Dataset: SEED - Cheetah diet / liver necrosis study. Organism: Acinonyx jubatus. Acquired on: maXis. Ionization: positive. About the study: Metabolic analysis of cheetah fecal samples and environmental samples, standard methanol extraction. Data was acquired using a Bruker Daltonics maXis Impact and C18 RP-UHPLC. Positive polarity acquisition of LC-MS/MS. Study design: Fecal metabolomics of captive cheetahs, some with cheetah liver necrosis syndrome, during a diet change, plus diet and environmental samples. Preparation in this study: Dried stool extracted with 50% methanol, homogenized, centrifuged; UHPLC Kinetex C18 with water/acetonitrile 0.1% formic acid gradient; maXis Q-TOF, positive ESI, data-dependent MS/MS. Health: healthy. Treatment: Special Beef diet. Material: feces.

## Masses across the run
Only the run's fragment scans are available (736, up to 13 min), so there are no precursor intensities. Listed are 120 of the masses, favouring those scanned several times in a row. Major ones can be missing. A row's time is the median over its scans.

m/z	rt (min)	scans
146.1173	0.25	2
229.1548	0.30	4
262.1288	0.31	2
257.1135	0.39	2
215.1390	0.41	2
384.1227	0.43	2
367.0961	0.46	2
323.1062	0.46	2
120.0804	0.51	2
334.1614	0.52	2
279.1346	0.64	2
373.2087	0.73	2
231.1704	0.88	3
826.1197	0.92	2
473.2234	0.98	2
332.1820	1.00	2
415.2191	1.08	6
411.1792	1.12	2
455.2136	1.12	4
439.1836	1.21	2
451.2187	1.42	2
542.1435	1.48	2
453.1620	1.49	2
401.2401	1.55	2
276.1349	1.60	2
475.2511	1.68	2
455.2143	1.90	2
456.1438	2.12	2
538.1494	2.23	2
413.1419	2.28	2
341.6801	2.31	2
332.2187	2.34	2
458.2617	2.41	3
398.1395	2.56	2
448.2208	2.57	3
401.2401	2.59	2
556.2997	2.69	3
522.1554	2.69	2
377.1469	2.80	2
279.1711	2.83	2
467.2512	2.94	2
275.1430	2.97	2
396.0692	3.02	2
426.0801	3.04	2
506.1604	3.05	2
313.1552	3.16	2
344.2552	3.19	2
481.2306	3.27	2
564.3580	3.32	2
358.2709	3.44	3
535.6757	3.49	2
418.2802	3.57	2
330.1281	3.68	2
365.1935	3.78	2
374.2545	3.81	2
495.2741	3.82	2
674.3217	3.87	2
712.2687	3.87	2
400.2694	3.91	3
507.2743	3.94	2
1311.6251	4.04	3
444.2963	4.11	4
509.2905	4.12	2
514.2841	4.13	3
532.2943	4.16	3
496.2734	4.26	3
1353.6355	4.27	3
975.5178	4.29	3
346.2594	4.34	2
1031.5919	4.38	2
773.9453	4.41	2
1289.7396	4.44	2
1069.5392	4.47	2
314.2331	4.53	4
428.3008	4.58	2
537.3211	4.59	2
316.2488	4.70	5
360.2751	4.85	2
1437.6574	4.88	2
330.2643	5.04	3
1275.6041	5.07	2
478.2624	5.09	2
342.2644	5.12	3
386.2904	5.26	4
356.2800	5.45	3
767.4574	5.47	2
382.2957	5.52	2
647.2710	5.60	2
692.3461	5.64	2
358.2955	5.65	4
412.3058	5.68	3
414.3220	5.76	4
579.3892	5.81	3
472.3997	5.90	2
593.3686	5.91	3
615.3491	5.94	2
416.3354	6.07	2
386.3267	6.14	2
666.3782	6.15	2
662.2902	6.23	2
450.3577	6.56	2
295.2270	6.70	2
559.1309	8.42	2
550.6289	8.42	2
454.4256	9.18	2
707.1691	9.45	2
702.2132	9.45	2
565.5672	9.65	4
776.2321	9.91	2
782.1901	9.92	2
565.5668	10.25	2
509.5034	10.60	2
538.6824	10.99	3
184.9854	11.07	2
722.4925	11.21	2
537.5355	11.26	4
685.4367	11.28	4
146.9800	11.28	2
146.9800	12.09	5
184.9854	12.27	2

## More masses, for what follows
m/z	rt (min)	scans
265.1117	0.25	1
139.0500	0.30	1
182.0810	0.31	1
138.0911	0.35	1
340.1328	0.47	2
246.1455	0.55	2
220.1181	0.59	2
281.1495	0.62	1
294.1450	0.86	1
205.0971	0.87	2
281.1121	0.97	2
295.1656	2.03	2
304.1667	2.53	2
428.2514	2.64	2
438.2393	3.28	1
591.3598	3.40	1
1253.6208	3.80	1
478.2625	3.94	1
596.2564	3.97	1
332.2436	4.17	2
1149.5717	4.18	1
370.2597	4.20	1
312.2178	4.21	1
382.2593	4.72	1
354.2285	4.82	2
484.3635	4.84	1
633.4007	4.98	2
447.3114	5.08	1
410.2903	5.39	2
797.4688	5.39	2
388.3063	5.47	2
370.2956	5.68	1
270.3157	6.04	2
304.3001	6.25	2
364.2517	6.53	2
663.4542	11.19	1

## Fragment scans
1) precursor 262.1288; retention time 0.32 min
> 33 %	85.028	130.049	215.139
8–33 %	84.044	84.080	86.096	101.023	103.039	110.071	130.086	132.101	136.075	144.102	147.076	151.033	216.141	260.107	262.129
Lipid: CAR 4:1;O2 (C11H19NO6, [M+H]+).
Peak assignments: 84.044 C4H6NO+ | 84.080 C5H10N+ | 85.028 C4H5O2+ | 86.096 C5H12N+ | 101.023 C4H5O3+ | 103.039 C4H7O3+ | 130.049 C5H8NO3+ | 130.086 C6H12NO2+ | 132.101 C6H14NO2+ | 136.075 C8H10NO+ | 144.102 C7H14NO2+ | 262.129 C11H20NO6+ precursor

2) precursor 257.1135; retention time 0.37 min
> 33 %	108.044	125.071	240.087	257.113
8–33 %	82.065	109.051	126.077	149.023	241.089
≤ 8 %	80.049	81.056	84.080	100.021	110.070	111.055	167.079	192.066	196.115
Tentatively 1-(beta-Ribofuranosyl)-1,4-dihydronicotinamide, NC(=O)C1=CN(C2OC(CO)C(O)C2O)C=CC1 (C11H16N2O5, [M+H]+). Estimated probability 0.56.
Peak assignments: 80.049 C5H6N+ | 82.065 C5H8N+ | 108.044 C6H6NO+ | 111.055 C5H7N2O+ | 125.071 C6H9N2O+ | 149.023 C8H5O3+ | 240.087 C11H14NO5+ (NH3 lost) | 257.113 C11H17N2O5+ precursor
Chance of each structure for C11H16N2O5 [M+H]+: 1-(beta-Ribofuranosyl)-1,4-dihydronicotinamide, NC(=O)C1=CN(C2OC(CO)C(O)C2O)C=CC1, p=56% | NC(=O)C1=CN(C2(O)COC(CO)C2O)C=CC1, p=3% | none of these, p=41%

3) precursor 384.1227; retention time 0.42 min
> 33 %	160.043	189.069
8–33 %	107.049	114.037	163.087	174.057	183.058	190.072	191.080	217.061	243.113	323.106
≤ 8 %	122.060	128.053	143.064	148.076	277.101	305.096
Tentatively amoxicilloic acid, CC1(C)SC(C(NC(=O)C(N)c2ccc(O)cc2)C(=O)O)NC1C(=O)O or a related isomer (C16H21N3O6S, [M+H]+). Estimated probability 0.59.
Peak assignments: 107.049 C7H7O+ | 114.037 C5H8NS+ | 122.060 C7H8NO+ | 128.053 C6H10NS+ | 143.064 C6H11N2S+ | 148.076 C9H10NO+ | 160.043 C6H10NO2S+ | 163.087 C9H11N2O+ | 183.058 C8H11N2OS+ | 217.061 C11H9N2O3+ | 243.113 C14H15N2O2+ | 277.101 C14H17N2O2S+ | 305.096 C15H17N2O3S+ (CH5NO3 lost) | 323.106 C15H19N2O4S+ (CH3NO2 lost)

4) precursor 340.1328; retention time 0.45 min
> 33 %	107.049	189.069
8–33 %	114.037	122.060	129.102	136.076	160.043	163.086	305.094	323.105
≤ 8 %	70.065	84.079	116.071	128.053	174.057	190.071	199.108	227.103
Tentatively CC1(C)SC(CNC(=O)C(N)c2ccc(O)cc2)NC1C(=O)O (C15H21N3O4S, [M+H]+). Estimated probability 0.61. Class: Carboxylic acids and derivatives.
Peak assignments: 70.065 C4H8N+ | 107.049 C7H7O+ | 114.037 C5H8NS+ | 116.071 C5H10NO2+ | 122.060 C7H8NO+ | 128.053 C6H10NS+ | 129.102 C6H13N2O+ | 136.076 C8H10NO+ | 160.043 C6H10NO2S+ | 163.086 C9H11N2O+ | 174.057 C7H12NO2S+ | 189.069 C7H13N2O2S+ | 199.108 C9H15N2O3+ | 227.103 C10H15N2O4+ | 305.094 C15H17N2O3S+ (H2O + NH3 lost) | 323.105 C15H19N2O4S+ (NH3 lost)
Chance of each structure for C15H21N3O4S [M+H]+: CC1(C)SC(CNC(=O)C(N)c2ccc(O)cc2)NC1C(=O)O, p=61% | none of these, p=39%

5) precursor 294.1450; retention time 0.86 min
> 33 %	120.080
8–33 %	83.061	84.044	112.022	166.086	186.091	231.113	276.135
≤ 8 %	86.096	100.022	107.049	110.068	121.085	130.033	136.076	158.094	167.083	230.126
Likely Gln-Phe, NC(=O)CCC(N)C(=O)NC(Cc1ccccc1)C(=O)O or a close isomer (C14H19N3O4, [M+H]+). Estimated probability 0.74. Class: Carboxylic acids and derivatives.
Peak assignments: 83.061 C4H7N2+ | 84.044 C4H6NO+ | 86.096 C5H12N+ | 107.049 C7H7O+ | 120.080 C8H10N+ | 136.076 C8H10NO+ | 166.086 C9H12NO2+ | 186.091 C12H12NO+ | 231.113 C13H15N2O2+ (CH5NO2 lost) | 276.135 C14H18N3O3+ (H2O lost)

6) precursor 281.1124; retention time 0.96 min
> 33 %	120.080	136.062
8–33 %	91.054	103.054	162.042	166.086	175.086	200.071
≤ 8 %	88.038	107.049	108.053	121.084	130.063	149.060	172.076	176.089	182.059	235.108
[M+H]+ of C13H16N2O5: Asp-Phe, NC(CC(=O)O)C(=O)NC(Cc1ccccc1)C(=O)O, or an isomer much like it. Estimated probability 0.95. Class: Carboxylic acids and derivatives.
Peak assignments: 91.054 C7H7+ | 103.054 C8H7+ | 107.049 C7H7O+ | 120.080 C8H10N+ | 149.060 C9H9O2+ | 162.042 C8H6N2O2+• | 166.086 C9H12NO2+ | 172.076 C11H10NO+ | 175.086 C10H11N2O+ | 200.071 C12H10NO2+ | 235.108 C12H15N2O3+ (CH2O2 lost)

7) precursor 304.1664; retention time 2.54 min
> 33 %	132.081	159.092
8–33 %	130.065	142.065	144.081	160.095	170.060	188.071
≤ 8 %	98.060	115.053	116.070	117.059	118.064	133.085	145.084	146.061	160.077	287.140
Likely tryptophylvaline, CC(C)C(NC(=O)C(N)Cc1c[nH]c2ccccc12)C(=O)O or a close isomer (C16H21N3O3, [M+H]+). Estimated probability 0.72. Class: Carboxylic acids and derivatives.
Peak assignments: 115.053 C9H7+ | 130.065 C9H8N+ | 132.081 C9H10N+ | 142.065 C10H8N+ | 144.081 C10H10N+ | 159.092 C10H11N2+ | 170.060 C11H8NO+ | 188.071 C11H10NO2+ | 287.140 C16H19N2O3+ (NH3 lost)

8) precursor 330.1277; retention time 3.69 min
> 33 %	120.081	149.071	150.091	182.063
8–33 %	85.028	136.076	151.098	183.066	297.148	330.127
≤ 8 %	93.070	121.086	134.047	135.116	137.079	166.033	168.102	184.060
Ufiprazole, C17H19N3O2S, [M+H]+, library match (level 2). SMILES c1(SCc2ncc(C)c(OC)c2C)nc2cc(OC)ccc2[nH]1. (Organoheterocyclic compounds > Benzimidazoles).
Peak assignments: 93.070 C7H9+ | 120.081 C8H10N+ | 136.076 C8H10NO+ from *c1ncc(C)c(OC)c1C | 149.071 C8H9N2O+ from *c1nc2cc(OC)ccc2[nH]1 | 150.091 C9H12NO+ from *Cc1ncc(C)c(OC)c1C | 168.102 C9H14NO2+ | 182.063 C9H12NOS+ from *SCc1ncc(C)c(OC)c1C | 297.148 C17H19N3O2+• | 330.127 C17H20N3O2S+ precursor

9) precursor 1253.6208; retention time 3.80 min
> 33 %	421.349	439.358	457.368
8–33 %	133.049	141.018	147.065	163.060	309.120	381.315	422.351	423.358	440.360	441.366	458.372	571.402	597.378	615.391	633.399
Tentatively CC1OC(OC2C(OC3C(OC4CCC5(C)C(CCC6(C)C5CC=C5C7CC(C)(C)C(O)C(OC8OCC(O)C(OC9OC(CO)C(O)C(O)C9O)C8O)C7(C)CCC56C)C4(C)CO)OC(C(=O)O)C(O)C3O)OC(CO)C(O)C2O)C(O)C(O)C1O or a related isomer (C59H96O28, [M+H]+). Estimated probability 0.52. Class: Prenol lipids.
Peak assignments: 133.049 C5H9O4+ | 141.018 C6H5O4+ | 147.065 C6H11O4+ | 163.060 C6H11O5+ | 381.315 C27H41O+ | 439.358 C30H47O2+ | 457.368 C30H49O3+

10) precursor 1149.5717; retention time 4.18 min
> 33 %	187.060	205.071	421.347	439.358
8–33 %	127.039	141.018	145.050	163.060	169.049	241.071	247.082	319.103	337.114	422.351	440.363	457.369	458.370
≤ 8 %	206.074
Tentatively CC(=O)OC1C(OC2OC(C)C(O)C(O)C2O)C(C)(C)CC2C3=CCC4C5(C)CCC(OC6OC(C(=O)O)C(O)C(OC7OC(CO)C(O)C7O)C6OC6OC(CO)C(O)C(O)C6O)C(C)(C)C5CCC4(C)C3(C)CC(O)C21CO or a related isomer (C55H88O25, [M+H]+). Estimated probability 0.51.
Peak assignments: 127.039 C6H7O3+ | 141.018 C6H5O4+ | 145.050 C6H9O4+ | 163.060 C6H11O5+ | 169.049 C8H9O4+ | 187.060 C8H11O5+ | 205.071 C8H13O6+ | 241.071 C11H13O6+ | 247.082 C10H15O7+ | 319.103 C13H19O9+ | 337.114 C13H21O10+ | 421.347 C30H45O+ | 439.358 C30H47O2+ | 457.369 C30H49O3+

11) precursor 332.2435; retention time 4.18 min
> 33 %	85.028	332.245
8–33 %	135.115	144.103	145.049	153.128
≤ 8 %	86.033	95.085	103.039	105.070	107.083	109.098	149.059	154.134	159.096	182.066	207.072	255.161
[M+H]+ of CAR 10:0;O, C17H33NO5 (rule-based lipid annotation).
Peak assignments: 85.028 C4H5O2+ | 103.039 C4H7O3+ | 144.103 C7H14NO2+ | 145.049 C6H9O4+ | 149.059 C9H9O2+ | 153.128 C10H17O+ | 332.245 C17H34NO5+ precursor

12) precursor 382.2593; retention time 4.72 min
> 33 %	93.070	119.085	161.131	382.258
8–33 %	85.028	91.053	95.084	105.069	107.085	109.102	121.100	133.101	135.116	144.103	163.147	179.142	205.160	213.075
Lipid: CAR 14:3;O (C21H35NO5, [M+H]+).
Peak assignments: 85.028 C4H5O2+ | 93.070 C7H9+ | 105.069 C8H9+ | 107.085 C8H11+ | 109.102 C8H13+ | 119.085 C9H11+ | 121.100 C9H13+ | 133.101 C10H13+ | 135.116 C10H15+ | 179.142 C12H19O+ | 213.075 C10H13O5+ | 382.258 C21H36NO5+ precursor

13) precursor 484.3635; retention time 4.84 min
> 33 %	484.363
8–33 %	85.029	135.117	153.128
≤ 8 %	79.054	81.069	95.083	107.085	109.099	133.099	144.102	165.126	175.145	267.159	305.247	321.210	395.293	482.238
Lipid: CAR 20:2;O2 (C27H49NO6, [M+H]+).
Peak assignments: 79.054 C6H7+ | 81.069 C6H9+ | 85.029 C4H5O2+ | 107.085 C8H11+ | 135.117 C10H15+ | 144.102 C7H14NO2+ | 153.128 C10H17O+ | 267.159 C15H23O4+ | 305.247 C20H33O2+ | 395.293 C27H39O2+ | 484.363 C27H50NO6+ precursor

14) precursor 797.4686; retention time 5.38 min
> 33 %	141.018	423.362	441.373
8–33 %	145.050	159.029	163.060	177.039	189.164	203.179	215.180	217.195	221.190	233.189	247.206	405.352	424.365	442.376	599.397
Tentatively Soyasaponin III, CC1(C)CC(O)C2(C)CCC3(C)C(=CCC4C5(C)CCC(OC6OC(C(=O)O)C(O)C(O)C6OC6OC(CO)C(O)C(O)C6O)C(C)(CO)C5CCC43C)C2C1 or a related isomer (C42H68O14, [M+H]+). Estimated probability 0.69. Class: Prenol lipids.
Peak assignments: 141.018 C6H5O4+ | 145.050 C6H9O4+ | 159.029 C6H7O5+ | 163.060 C6H11O5+ | 177.039 C6H9O6+ | 189.164 C14H21+ | 203.179 C15H23+ | 215.180 C16H23+ | 217.195 C16H25+ | 221.190 C15H25O+ | 233.189 C16H25O+ | 247.206 C17H27O+ | 405.352 C30H45+ | 423.362 C30H47O+ | 441.373 C30H49O2+ | 599.397 C29H59O12+

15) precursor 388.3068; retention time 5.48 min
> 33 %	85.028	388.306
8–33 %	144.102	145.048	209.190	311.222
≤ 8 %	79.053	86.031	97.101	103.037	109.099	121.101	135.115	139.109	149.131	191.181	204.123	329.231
[M+H]+ of CAR 14:0;O, C21H41NO5 (rule-based lipid annotation).
Peak assignments: 85.028 C4H5O2+ | 97.101 C7H13+ | 144.102 C7H14NO2+ | 209.190 C14H25O+ | 311.222 C18H31O4+ | 388.306 C21H42NO5+ precursor

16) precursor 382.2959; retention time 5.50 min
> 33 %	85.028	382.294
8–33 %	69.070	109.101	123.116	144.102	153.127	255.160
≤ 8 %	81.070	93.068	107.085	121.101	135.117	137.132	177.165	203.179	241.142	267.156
Level 3: CAR 15:2 | C22H39NO4 | [M+H]+. The chain is known only by its carbons and double bonds.
Peak assignments: 69.070 C5H9+ | 81.070 C6H9+ | 85.028 C4H5O2+ | 107.085 C8H11+ | 109.101 C8H13+ | 121.101 C9H13+ | 123.116 C9H15+ | 135.117 C10H15+ | 137.132 C10H17+ | 144.102 C7H14NO2+ | 153.127 C10H17O+ | 203.179 C15H23+ | 255.160 C14H23O4+ | 382.294 C22H40NO4+ precursor

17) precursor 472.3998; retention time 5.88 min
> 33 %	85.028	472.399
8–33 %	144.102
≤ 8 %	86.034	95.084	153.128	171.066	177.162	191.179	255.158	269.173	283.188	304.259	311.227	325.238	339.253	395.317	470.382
Fragments are those of a acylcarnitine. Mass fits CAR 20:0;O, C27H53NO5, as [M+H]+.
Peak assignments: 85.028 C4H5O2+ | 144.102 C7H14NO2+ | 153.128 C10H17O+ | 171.066 C8H11O4+ | 191.179 C14H23+ | 255.158 C14H23O4+ | 472.399 C27H54NO5+ precursor

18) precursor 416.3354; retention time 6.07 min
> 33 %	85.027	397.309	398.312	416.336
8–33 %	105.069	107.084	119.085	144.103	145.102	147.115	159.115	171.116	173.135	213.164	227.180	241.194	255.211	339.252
Fragments are those of a acylcarnitine. Mass fits CAR 16:0;O, C23H45NO5, as [M+H]+.
Peak assignments: 85.027 C4H5O2+ | 105.069 C8H9+ | 119.085 C9H11+ | 171.116 C13H15+ | 213.164 C16H21+ | 227.180 C17H23+ | 339.252 C20H35O4+ | 416.336 C23H46NO5+ precursor

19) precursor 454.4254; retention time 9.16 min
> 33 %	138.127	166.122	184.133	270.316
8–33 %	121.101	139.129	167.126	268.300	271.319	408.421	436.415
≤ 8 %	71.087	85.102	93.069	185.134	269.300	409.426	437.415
Tentatively 10-(octadecylamino)-10-oxodecanoic acid, CCCCCCCCCCCCCCCCCCNC(=O)CCCCCCCCC(=O)O or a related isomer (C28H55NO3, [M+H]+). Estimated probability 0.69. Class: Fatty Acyls.
Peak assignments: 93.069 C7H9+ | 121.101 C9H13+ | 138.127 C9H16N+ | 166.122 C10H16NO+ | 184.133 C10H18NO2+ | 268.300 C18H38N+ | 270.316 C18H40N+ | 408.421 C27H54NO+ (CH2O2 lost) | 436.415 C28H54NO2+ (H2O lost)

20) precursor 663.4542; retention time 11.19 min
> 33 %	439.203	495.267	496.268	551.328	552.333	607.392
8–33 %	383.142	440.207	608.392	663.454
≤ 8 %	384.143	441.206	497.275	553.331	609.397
C42H63O4P, seen as [M+H]+. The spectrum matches Tris(2,4-di-tert-butylphenyl)phosphate, CC(C)(C)c1ccc(OP(=O)(Oc2ccc(C(C)(C)C)cc2C(C)(C)C)Oc2ccc(C(C)(C)C)cc2C(C)(C)C)c(C(C)(C)C)c1 (MSI level 2). (Organic acids and derivatives / Organic phosphoric acids and derivatives).
Peak assignments: 383.142 C22H24O4P+ | 439.203 C26H32O4P+ | 495.267 C30H40O4P+ | 551.328 C34H48O4P+ | 552.333 C34H49O4P+• | 607.392 C38H56O4P+ (C4H8 lost) | 663.454 C42H64O4P+ precursor

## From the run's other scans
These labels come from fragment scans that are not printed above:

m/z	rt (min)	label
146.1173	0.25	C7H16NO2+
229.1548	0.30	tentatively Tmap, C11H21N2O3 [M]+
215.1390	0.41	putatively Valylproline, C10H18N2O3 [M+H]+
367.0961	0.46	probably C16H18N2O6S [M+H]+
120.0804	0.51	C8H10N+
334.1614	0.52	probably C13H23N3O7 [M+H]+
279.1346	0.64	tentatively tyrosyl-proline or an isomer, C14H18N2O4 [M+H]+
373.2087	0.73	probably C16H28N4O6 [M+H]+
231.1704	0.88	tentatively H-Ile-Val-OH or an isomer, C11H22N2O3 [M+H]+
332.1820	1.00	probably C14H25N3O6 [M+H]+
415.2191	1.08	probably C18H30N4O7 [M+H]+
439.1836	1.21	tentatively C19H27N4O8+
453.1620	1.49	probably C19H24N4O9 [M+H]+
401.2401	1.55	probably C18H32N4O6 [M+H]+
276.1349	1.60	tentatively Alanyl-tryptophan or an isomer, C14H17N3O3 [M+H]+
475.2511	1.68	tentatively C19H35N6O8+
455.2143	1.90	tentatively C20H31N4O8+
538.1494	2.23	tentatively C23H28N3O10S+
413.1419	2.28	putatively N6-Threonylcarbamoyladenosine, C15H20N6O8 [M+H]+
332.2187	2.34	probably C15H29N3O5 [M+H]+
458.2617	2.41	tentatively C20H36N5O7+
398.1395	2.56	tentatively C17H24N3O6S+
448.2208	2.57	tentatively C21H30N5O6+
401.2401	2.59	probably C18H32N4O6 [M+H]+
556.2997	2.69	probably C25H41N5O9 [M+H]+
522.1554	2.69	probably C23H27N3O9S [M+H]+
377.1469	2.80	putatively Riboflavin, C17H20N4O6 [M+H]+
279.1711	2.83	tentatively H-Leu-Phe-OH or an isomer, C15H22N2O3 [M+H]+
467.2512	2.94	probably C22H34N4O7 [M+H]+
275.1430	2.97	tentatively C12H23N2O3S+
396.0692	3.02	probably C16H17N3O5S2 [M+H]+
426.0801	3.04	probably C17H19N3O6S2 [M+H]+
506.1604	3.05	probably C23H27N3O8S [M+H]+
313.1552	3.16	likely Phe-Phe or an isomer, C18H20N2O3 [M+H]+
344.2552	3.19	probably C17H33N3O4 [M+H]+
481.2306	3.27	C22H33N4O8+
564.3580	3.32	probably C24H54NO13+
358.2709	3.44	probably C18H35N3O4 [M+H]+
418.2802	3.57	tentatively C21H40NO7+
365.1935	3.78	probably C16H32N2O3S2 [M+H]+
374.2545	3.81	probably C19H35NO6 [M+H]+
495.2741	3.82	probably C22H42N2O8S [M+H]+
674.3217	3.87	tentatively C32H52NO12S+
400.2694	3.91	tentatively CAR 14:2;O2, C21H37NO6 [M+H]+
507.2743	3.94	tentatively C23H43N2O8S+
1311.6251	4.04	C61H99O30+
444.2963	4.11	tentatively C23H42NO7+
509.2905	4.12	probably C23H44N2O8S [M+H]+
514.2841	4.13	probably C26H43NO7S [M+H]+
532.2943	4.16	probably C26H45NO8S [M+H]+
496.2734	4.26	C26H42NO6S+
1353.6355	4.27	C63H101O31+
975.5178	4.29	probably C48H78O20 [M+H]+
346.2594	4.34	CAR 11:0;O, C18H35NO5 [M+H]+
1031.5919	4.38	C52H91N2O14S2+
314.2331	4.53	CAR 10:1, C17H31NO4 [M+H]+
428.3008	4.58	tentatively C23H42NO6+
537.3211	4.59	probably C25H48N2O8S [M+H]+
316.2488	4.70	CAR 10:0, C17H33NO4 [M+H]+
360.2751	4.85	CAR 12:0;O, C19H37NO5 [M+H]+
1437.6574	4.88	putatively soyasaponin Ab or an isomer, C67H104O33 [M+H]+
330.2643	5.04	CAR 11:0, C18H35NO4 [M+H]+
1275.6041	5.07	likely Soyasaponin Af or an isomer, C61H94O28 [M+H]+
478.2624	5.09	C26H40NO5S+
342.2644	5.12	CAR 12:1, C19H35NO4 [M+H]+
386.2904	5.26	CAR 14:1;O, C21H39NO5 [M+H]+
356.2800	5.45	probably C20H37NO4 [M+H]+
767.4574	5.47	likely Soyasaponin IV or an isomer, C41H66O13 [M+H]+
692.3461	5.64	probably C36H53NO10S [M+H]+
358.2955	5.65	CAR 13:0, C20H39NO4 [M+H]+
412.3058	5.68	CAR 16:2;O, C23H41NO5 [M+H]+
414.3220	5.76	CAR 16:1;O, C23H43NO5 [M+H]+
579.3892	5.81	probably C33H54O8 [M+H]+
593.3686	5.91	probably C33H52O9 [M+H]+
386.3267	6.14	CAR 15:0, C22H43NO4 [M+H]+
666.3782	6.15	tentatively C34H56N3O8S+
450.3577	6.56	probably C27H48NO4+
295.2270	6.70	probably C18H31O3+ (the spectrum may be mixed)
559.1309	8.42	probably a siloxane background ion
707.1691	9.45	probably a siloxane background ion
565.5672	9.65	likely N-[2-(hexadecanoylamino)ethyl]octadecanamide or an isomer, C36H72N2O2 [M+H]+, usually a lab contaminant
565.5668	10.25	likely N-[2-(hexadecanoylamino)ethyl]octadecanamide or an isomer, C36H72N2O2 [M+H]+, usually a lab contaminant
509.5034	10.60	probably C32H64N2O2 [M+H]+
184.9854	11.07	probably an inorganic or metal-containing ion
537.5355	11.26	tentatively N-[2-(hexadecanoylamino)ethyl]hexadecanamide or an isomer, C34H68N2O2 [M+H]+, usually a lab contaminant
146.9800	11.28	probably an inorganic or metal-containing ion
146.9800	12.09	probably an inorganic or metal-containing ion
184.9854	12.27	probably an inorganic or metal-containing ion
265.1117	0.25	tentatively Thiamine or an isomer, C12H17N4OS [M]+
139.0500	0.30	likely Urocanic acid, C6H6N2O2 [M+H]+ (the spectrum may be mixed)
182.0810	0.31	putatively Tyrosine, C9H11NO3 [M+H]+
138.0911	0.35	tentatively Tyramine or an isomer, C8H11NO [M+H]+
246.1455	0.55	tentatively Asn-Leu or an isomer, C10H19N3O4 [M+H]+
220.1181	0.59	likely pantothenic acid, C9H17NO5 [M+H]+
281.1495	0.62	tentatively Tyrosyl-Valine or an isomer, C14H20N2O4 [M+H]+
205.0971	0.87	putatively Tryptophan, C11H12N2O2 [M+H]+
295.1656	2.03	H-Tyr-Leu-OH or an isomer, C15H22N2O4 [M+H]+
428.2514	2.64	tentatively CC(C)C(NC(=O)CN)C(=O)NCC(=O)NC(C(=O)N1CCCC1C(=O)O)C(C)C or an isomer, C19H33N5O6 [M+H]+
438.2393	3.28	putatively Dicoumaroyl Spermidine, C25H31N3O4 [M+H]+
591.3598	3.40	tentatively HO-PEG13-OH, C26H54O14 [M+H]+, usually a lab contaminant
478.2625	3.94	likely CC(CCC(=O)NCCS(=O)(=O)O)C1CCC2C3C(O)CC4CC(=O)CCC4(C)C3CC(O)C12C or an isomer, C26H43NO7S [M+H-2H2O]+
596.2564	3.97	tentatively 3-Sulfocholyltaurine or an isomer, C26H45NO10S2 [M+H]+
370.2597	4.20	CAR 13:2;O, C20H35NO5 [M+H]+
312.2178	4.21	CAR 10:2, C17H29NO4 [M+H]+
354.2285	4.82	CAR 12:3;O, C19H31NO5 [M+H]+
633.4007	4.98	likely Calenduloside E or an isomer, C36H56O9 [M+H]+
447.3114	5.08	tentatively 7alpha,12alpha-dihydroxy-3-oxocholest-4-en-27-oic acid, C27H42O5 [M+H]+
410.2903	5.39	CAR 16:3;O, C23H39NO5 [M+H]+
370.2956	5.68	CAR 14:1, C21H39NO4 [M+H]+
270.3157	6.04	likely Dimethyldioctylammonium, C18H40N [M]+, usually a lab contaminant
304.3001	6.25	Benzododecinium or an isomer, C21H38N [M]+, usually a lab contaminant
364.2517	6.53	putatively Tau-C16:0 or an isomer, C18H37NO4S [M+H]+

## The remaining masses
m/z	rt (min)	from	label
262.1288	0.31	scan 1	CAR 4:1;O2, C11H19NO6 [M+H]+
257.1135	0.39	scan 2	tentatively 1-(beta-Ribofuranosyl)-1,4-dihydronicotinamide, C11H16N2O5 [M+H]+
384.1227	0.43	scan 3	tentatively amoxicilloic acid or an isomer, C16H21N3O6S [M+H]+
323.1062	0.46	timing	probably [M+H-NH3]+ of the molecule that gives 340.1328 (tentatively CC1(C)SC(CNC(=O)C(N)c2ccc(O)cc2)NC1C(=O)O)
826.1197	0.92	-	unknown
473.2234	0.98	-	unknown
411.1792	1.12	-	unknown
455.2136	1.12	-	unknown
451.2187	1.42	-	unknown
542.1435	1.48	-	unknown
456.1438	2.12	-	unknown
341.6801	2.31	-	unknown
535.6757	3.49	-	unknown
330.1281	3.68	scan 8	putatively Ufiprazole, C17H19N3O2S [M+H]+
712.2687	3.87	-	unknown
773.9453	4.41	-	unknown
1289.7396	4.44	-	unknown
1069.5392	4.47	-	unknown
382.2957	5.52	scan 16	CAR 15:2, C22H39NO4 [M+H]+
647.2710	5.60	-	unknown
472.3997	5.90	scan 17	CAR 20:0;O, C27H53NO5 [M+H]+
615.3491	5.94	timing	probably [M+Na]+ of the molecule that gives 593.3686 (C33H52O9)
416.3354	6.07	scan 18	CAR 16:0;O, C23H45NO5 [M+H]+
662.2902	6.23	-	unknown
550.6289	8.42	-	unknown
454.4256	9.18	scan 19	tentatively 10-(octadecylamino)-10-oxodecanoic acid or an isomer, C28H55NO3 [M+H]+, usually a lab contaminant
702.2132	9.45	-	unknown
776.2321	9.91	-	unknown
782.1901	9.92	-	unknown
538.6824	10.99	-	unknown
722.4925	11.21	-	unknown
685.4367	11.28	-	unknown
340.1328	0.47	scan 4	tentatively CC1(C)SC(CNC(=O)C(N)c2ccc(O)cc2)NC1C(=O)O, C15H21N3O4S [M+H]+
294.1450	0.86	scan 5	likely Gln-Phe or an isomer, C14H19N3O4 [M+H]+
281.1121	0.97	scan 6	Asp-Phe or an isomer, C13H16N2O5 [M+H]+
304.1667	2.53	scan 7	likely tryptophylvaline or an isomer, C16H21N3O3 [M+H]+
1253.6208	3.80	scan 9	tentatively CC1OC(OC2C(OC3C(OC4CCC5(C)C(CCC6(C)C5CC=C5C7CC(C)(C)C(O)C(OC8OCC(O)C(OC9OC(CO)C(O)C(O)C9O)C8O)C7(C)CCC56C)C4(C)CO)OC(C(=O)O)C(O)C3O)OC(CO)C(O)C2O)C(O)C(O)C1O or an isomer, C59H96O28 [M+H]+
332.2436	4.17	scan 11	CAR 10:0;O, C17H33NO5 [M+H]+
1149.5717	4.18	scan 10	tentatively CC(=O)OC1C(OC2OC(C)C(O)C(O)C2O)C(C)(C)CC2C3=CCC4C5(C)CCC(OC6OC(C(=O)O)C(O)C(OC7OC(CO)C(O)C7O)C6OC6OC(CO)C(O)C(O)C6O)C(C)(C)C5CCC4(C)C3(C)CC(O)C21CO or an isomer, C55H88O25 [M+H]+
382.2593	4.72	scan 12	CAR 14:3;O, C21H35NO5 [M+H]+
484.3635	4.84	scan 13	CAR 20:2;O2, C27H49NO6 [M+H]+
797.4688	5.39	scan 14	tentatively Soyasaponin III or an isomer, C42H68O14 [M+H]+
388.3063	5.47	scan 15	CAR 14:0;O, C21H41NO5 [M+H]+
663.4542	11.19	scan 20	putatively Tris(2,4-di-tert-butylphenyl)phosphate, C42H63O4P [M+H]+, usually a lab contaminant

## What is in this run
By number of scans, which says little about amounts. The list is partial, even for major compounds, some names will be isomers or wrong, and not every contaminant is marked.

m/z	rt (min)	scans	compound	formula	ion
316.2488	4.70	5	CAR 10:0	C17H33NO4	[M+H]+
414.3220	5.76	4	CAR 16:1;O	C23H43NO5	[M+H]+
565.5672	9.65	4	likely N-[2-(hexadecanoylamino)ethyl]octadecanamide or an isomer, usually a lab contaminant	C36H72N2O2	[M+H]+
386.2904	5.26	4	CAR 14:1;O	C21H39NO5	[M+H]+
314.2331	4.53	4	CAR 10:1	C17H31NO4	[M+H]+
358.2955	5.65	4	CAR 13:0	C20H39NO4	[M+H]+
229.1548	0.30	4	tentatively Tmap	C11H21N2O3	[M]+
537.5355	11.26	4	tentatively N-[2-(hexadecanoylamino)ethyl]hexadecanamide or an isomer, usually a lab contaminant	C34H68N2O2	[M+H]+
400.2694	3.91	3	tentatively CAR 14:2;O2	C21H37NO6	[M+H]+
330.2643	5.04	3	CAR 11:0	C18H35NO4	[M+H]+
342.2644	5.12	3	CAR 12:1	C19H35NO4	[M+H]+
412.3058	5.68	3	CAR 16:2;O	C23H41NO5	[M+H]+
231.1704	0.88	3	tentatively H-Ile-Val-OH or an isomer	C11H22N2O3	[M+H]+
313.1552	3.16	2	likely Phe-Phe or an isomer	C18H20N2O3	[M+H]+
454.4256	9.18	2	tentatively 10-(octadecylamino)-10-oxodecanoic acid or an isomer, usually a lab contaminant	C28H55NO3	[M+H]+
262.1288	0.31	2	CAR 4:1;O2	C11H19NO6	[M+H]+
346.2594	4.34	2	CAR 11:0;O	C18H35NO5	[M+H]+
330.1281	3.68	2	putatively Ufiprazole	C17H19N3O2S	[M+H]+
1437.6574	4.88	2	putatively soyasaponin Ab or an isomer	C67H104O33	[M+H]+
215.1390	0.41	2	putatively Valylproline	C10H18N2O3	[M+H]+
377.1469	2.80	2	putatively Riboflavin	C17H20N4O6	[M+H]+
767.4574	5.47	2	likely Soyasaponin IV or an isomer	C41H66O13	[M+H]+
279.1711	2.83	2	tentatively H-Leu-Phe-OH or an isomer	C15H22N2O3	[M+H]+
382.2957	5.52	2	CAR 15:2	C22H39NO4	[M+H]+
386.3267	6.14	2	CAR 15:0	C22H43NO4	[M+H]+
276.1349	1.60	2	tentatively Alanyl-tryptophan or an isomer	C14H17N3O3	[M+H]+
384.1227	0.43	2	tentatively amoxicilloic acid or an isomer	C16H21N3O6S	[M+H]+
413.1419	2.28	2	putatively N6-Threonylcarbamoyladenosine	C15H20N6O8	[M+H]+
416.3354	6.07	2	CAR 16:0;O	C23H45NO5	[M+H]+
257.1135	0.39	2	tentatively 1-(beta-Ribofuranosyl)-1,4-dihydronicotinamide	C11H16N2O5	[M+H]+
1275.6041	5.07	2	likely Soyasaponin Af or an isomer	C61H94O28	[M+H]+
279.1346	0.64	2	tentatively tyrosyl-proline or an isomer	C14H18N2O4	[M+H]+
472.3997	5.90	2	CAR 20:0;O	C27H53NO5	[M+H]+
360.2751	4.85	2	CAR 12:0;O	C19H37NO5	[M+H]+
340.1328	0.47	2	tentatively CC1(C)SC(CNC(=O)C(N)c2ccc(O)cc2)NC1C(=O)O	C15H21N3O4S	[M+H]+
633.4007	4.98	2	likely Calenduloside E or an isomer	C36H56O9	[M+H]+
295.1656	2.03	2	H-Tyr-Leu-OH or an isomer	C15H22N2O4	[M+H]+
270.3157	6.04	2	likely Dimethyldioctylammonium, usually a lab contaminant	C18H40N	[M]+
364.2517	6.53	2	putatively Tau-C16:0 or an isomer	C18H37NO4S	[M+H]+
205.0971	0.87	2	putatively Tryptophan	C11H12N2O2	[M+H]+
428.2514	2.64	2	tentatively CC(C)C(NC(=O)CN)C(=O)NCC(=O)NC(C(=O)N1CCCC1C(=O)O)C(C)C or an isomer	C19H33N5O6	[M+H]+
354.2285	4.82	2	CAR 12:3;O	C19H31NO5	[M+H]+
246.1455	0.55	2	tentatively Asn-Leu or an isomer	C10H19N3O4	[M+H]+
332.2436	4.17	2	CAR 10:0;O	C17H33NO5	[M+H]+
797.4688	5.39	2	tentatively Soyasaponin III or an isomer	C42H68O14	[M+H]+
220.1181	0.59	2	likely pantothenic acid	C9H17NO5	[M+H]+
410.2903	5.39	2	CAR 16:3;O	C23H39NO5	[M+H]+
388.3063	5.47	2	CAR 14:0;O	C21H41NO5	[M+H]+
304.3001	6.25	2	Benzododecinium or an isomer, usually a lab contaminant	C21H38N	[M]+
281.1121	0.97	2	Asp-Phe or an isomer	C13H16N2O5	[M+H]+
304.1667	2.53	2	likely tryptophylvaline or an isomer	C16H21N3O3	[M+H]+
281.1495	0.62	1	tentatively Tyrosyl-Valine or an isomer	C14H20N2O4	[M+H]+
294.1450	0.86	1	likely Gln-Phe or an isomer	C14H19N3O4	[M+H]+
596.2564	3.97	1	tentatively 3-Sulfocholyltaurine or an isomer	C26H45NO10S2	[M+H]+
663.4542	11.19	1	putatively Tris(2,4-di-tert-butylphenyl)phosphate, usually a lab contaminant	C42H63O4P	[M+H]+
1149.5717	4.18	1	tentatively CC(=O)OC1C(OC2OC(C)C(O)C(O)C2O)C(C)(C)CC2C3=CCC4C5(C)CCC(OC6OC(C(=O)O)C(O)C(OC7OC(CO)C(O)C7O)C6OC6OC(CO)C(O)C(O)C6O)C(C)(C)C5CCC4(C)C3(C)CC(O)C21CO or an isomer	C55H88O25	[M+H]+
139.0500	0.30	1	likely Urocanic acid (the spectrum may be mixed)	C6H6N2O2	[M+H]+
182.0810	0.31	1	putatively Tyrosine	C9H11NO3	[M+H]+
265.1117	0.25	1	tentatively Thiamine or an isomer	C12H17N4OS	[M]+
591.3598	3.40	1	tentatively HO-PEG13-OH, usually a lab contaminant	C26H54O14	[M+H]+
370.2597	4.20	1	CAR 13:2;O	C20H35NO5	[M+H]+
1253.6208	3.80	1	tentatively CC1OC(OC2C(OC3C(OC4CCC5(C)C(CCC6(C)C5CC=C5C7CC(C)(C)C(O)C(OC8OCC(O)C(OC9OC(CO)C(O)C(O)C9O)C8O)C7(C)CCC56C)C4(C)CO)OC(C(=O)O)C(O)C3O)OC(CO)C(O)C2O)C(O)C(O)C1O or an isomer	C59H96O28	[M+H]+
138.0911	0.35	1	tentatively Tyramine or an isomer	C8H11NO	[M+H]+
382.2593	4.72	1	CAR 14:3;O	C21H35NO5	[M+H]+
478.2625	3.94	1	likely CC(CCC(=O)NCCS(=O)(=O)O)C1CCC2C3C(O)CC4CC(=O)CCC4(C)C3CC(O)C12C or an isomer	C26H43NO7S	[M+H-2H2O]+
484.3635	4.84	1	CAR 20:2;O2	C27H49NO6	[M+H]+
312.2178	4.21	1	CAR 10:2	C17H29NO4	[M+H]+
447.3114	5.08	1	tentatively 7alpha,12alpha-dihydroxy-3-oxocholest-4-en-27-oic acid	C27H42O5	[M+H]+
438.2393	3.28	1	putatively Dicoumaroyl Spermidine	C25H31N3O4	[M+H]+
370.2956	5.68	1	CAR 14:1	C21H39NO4	[M+H]+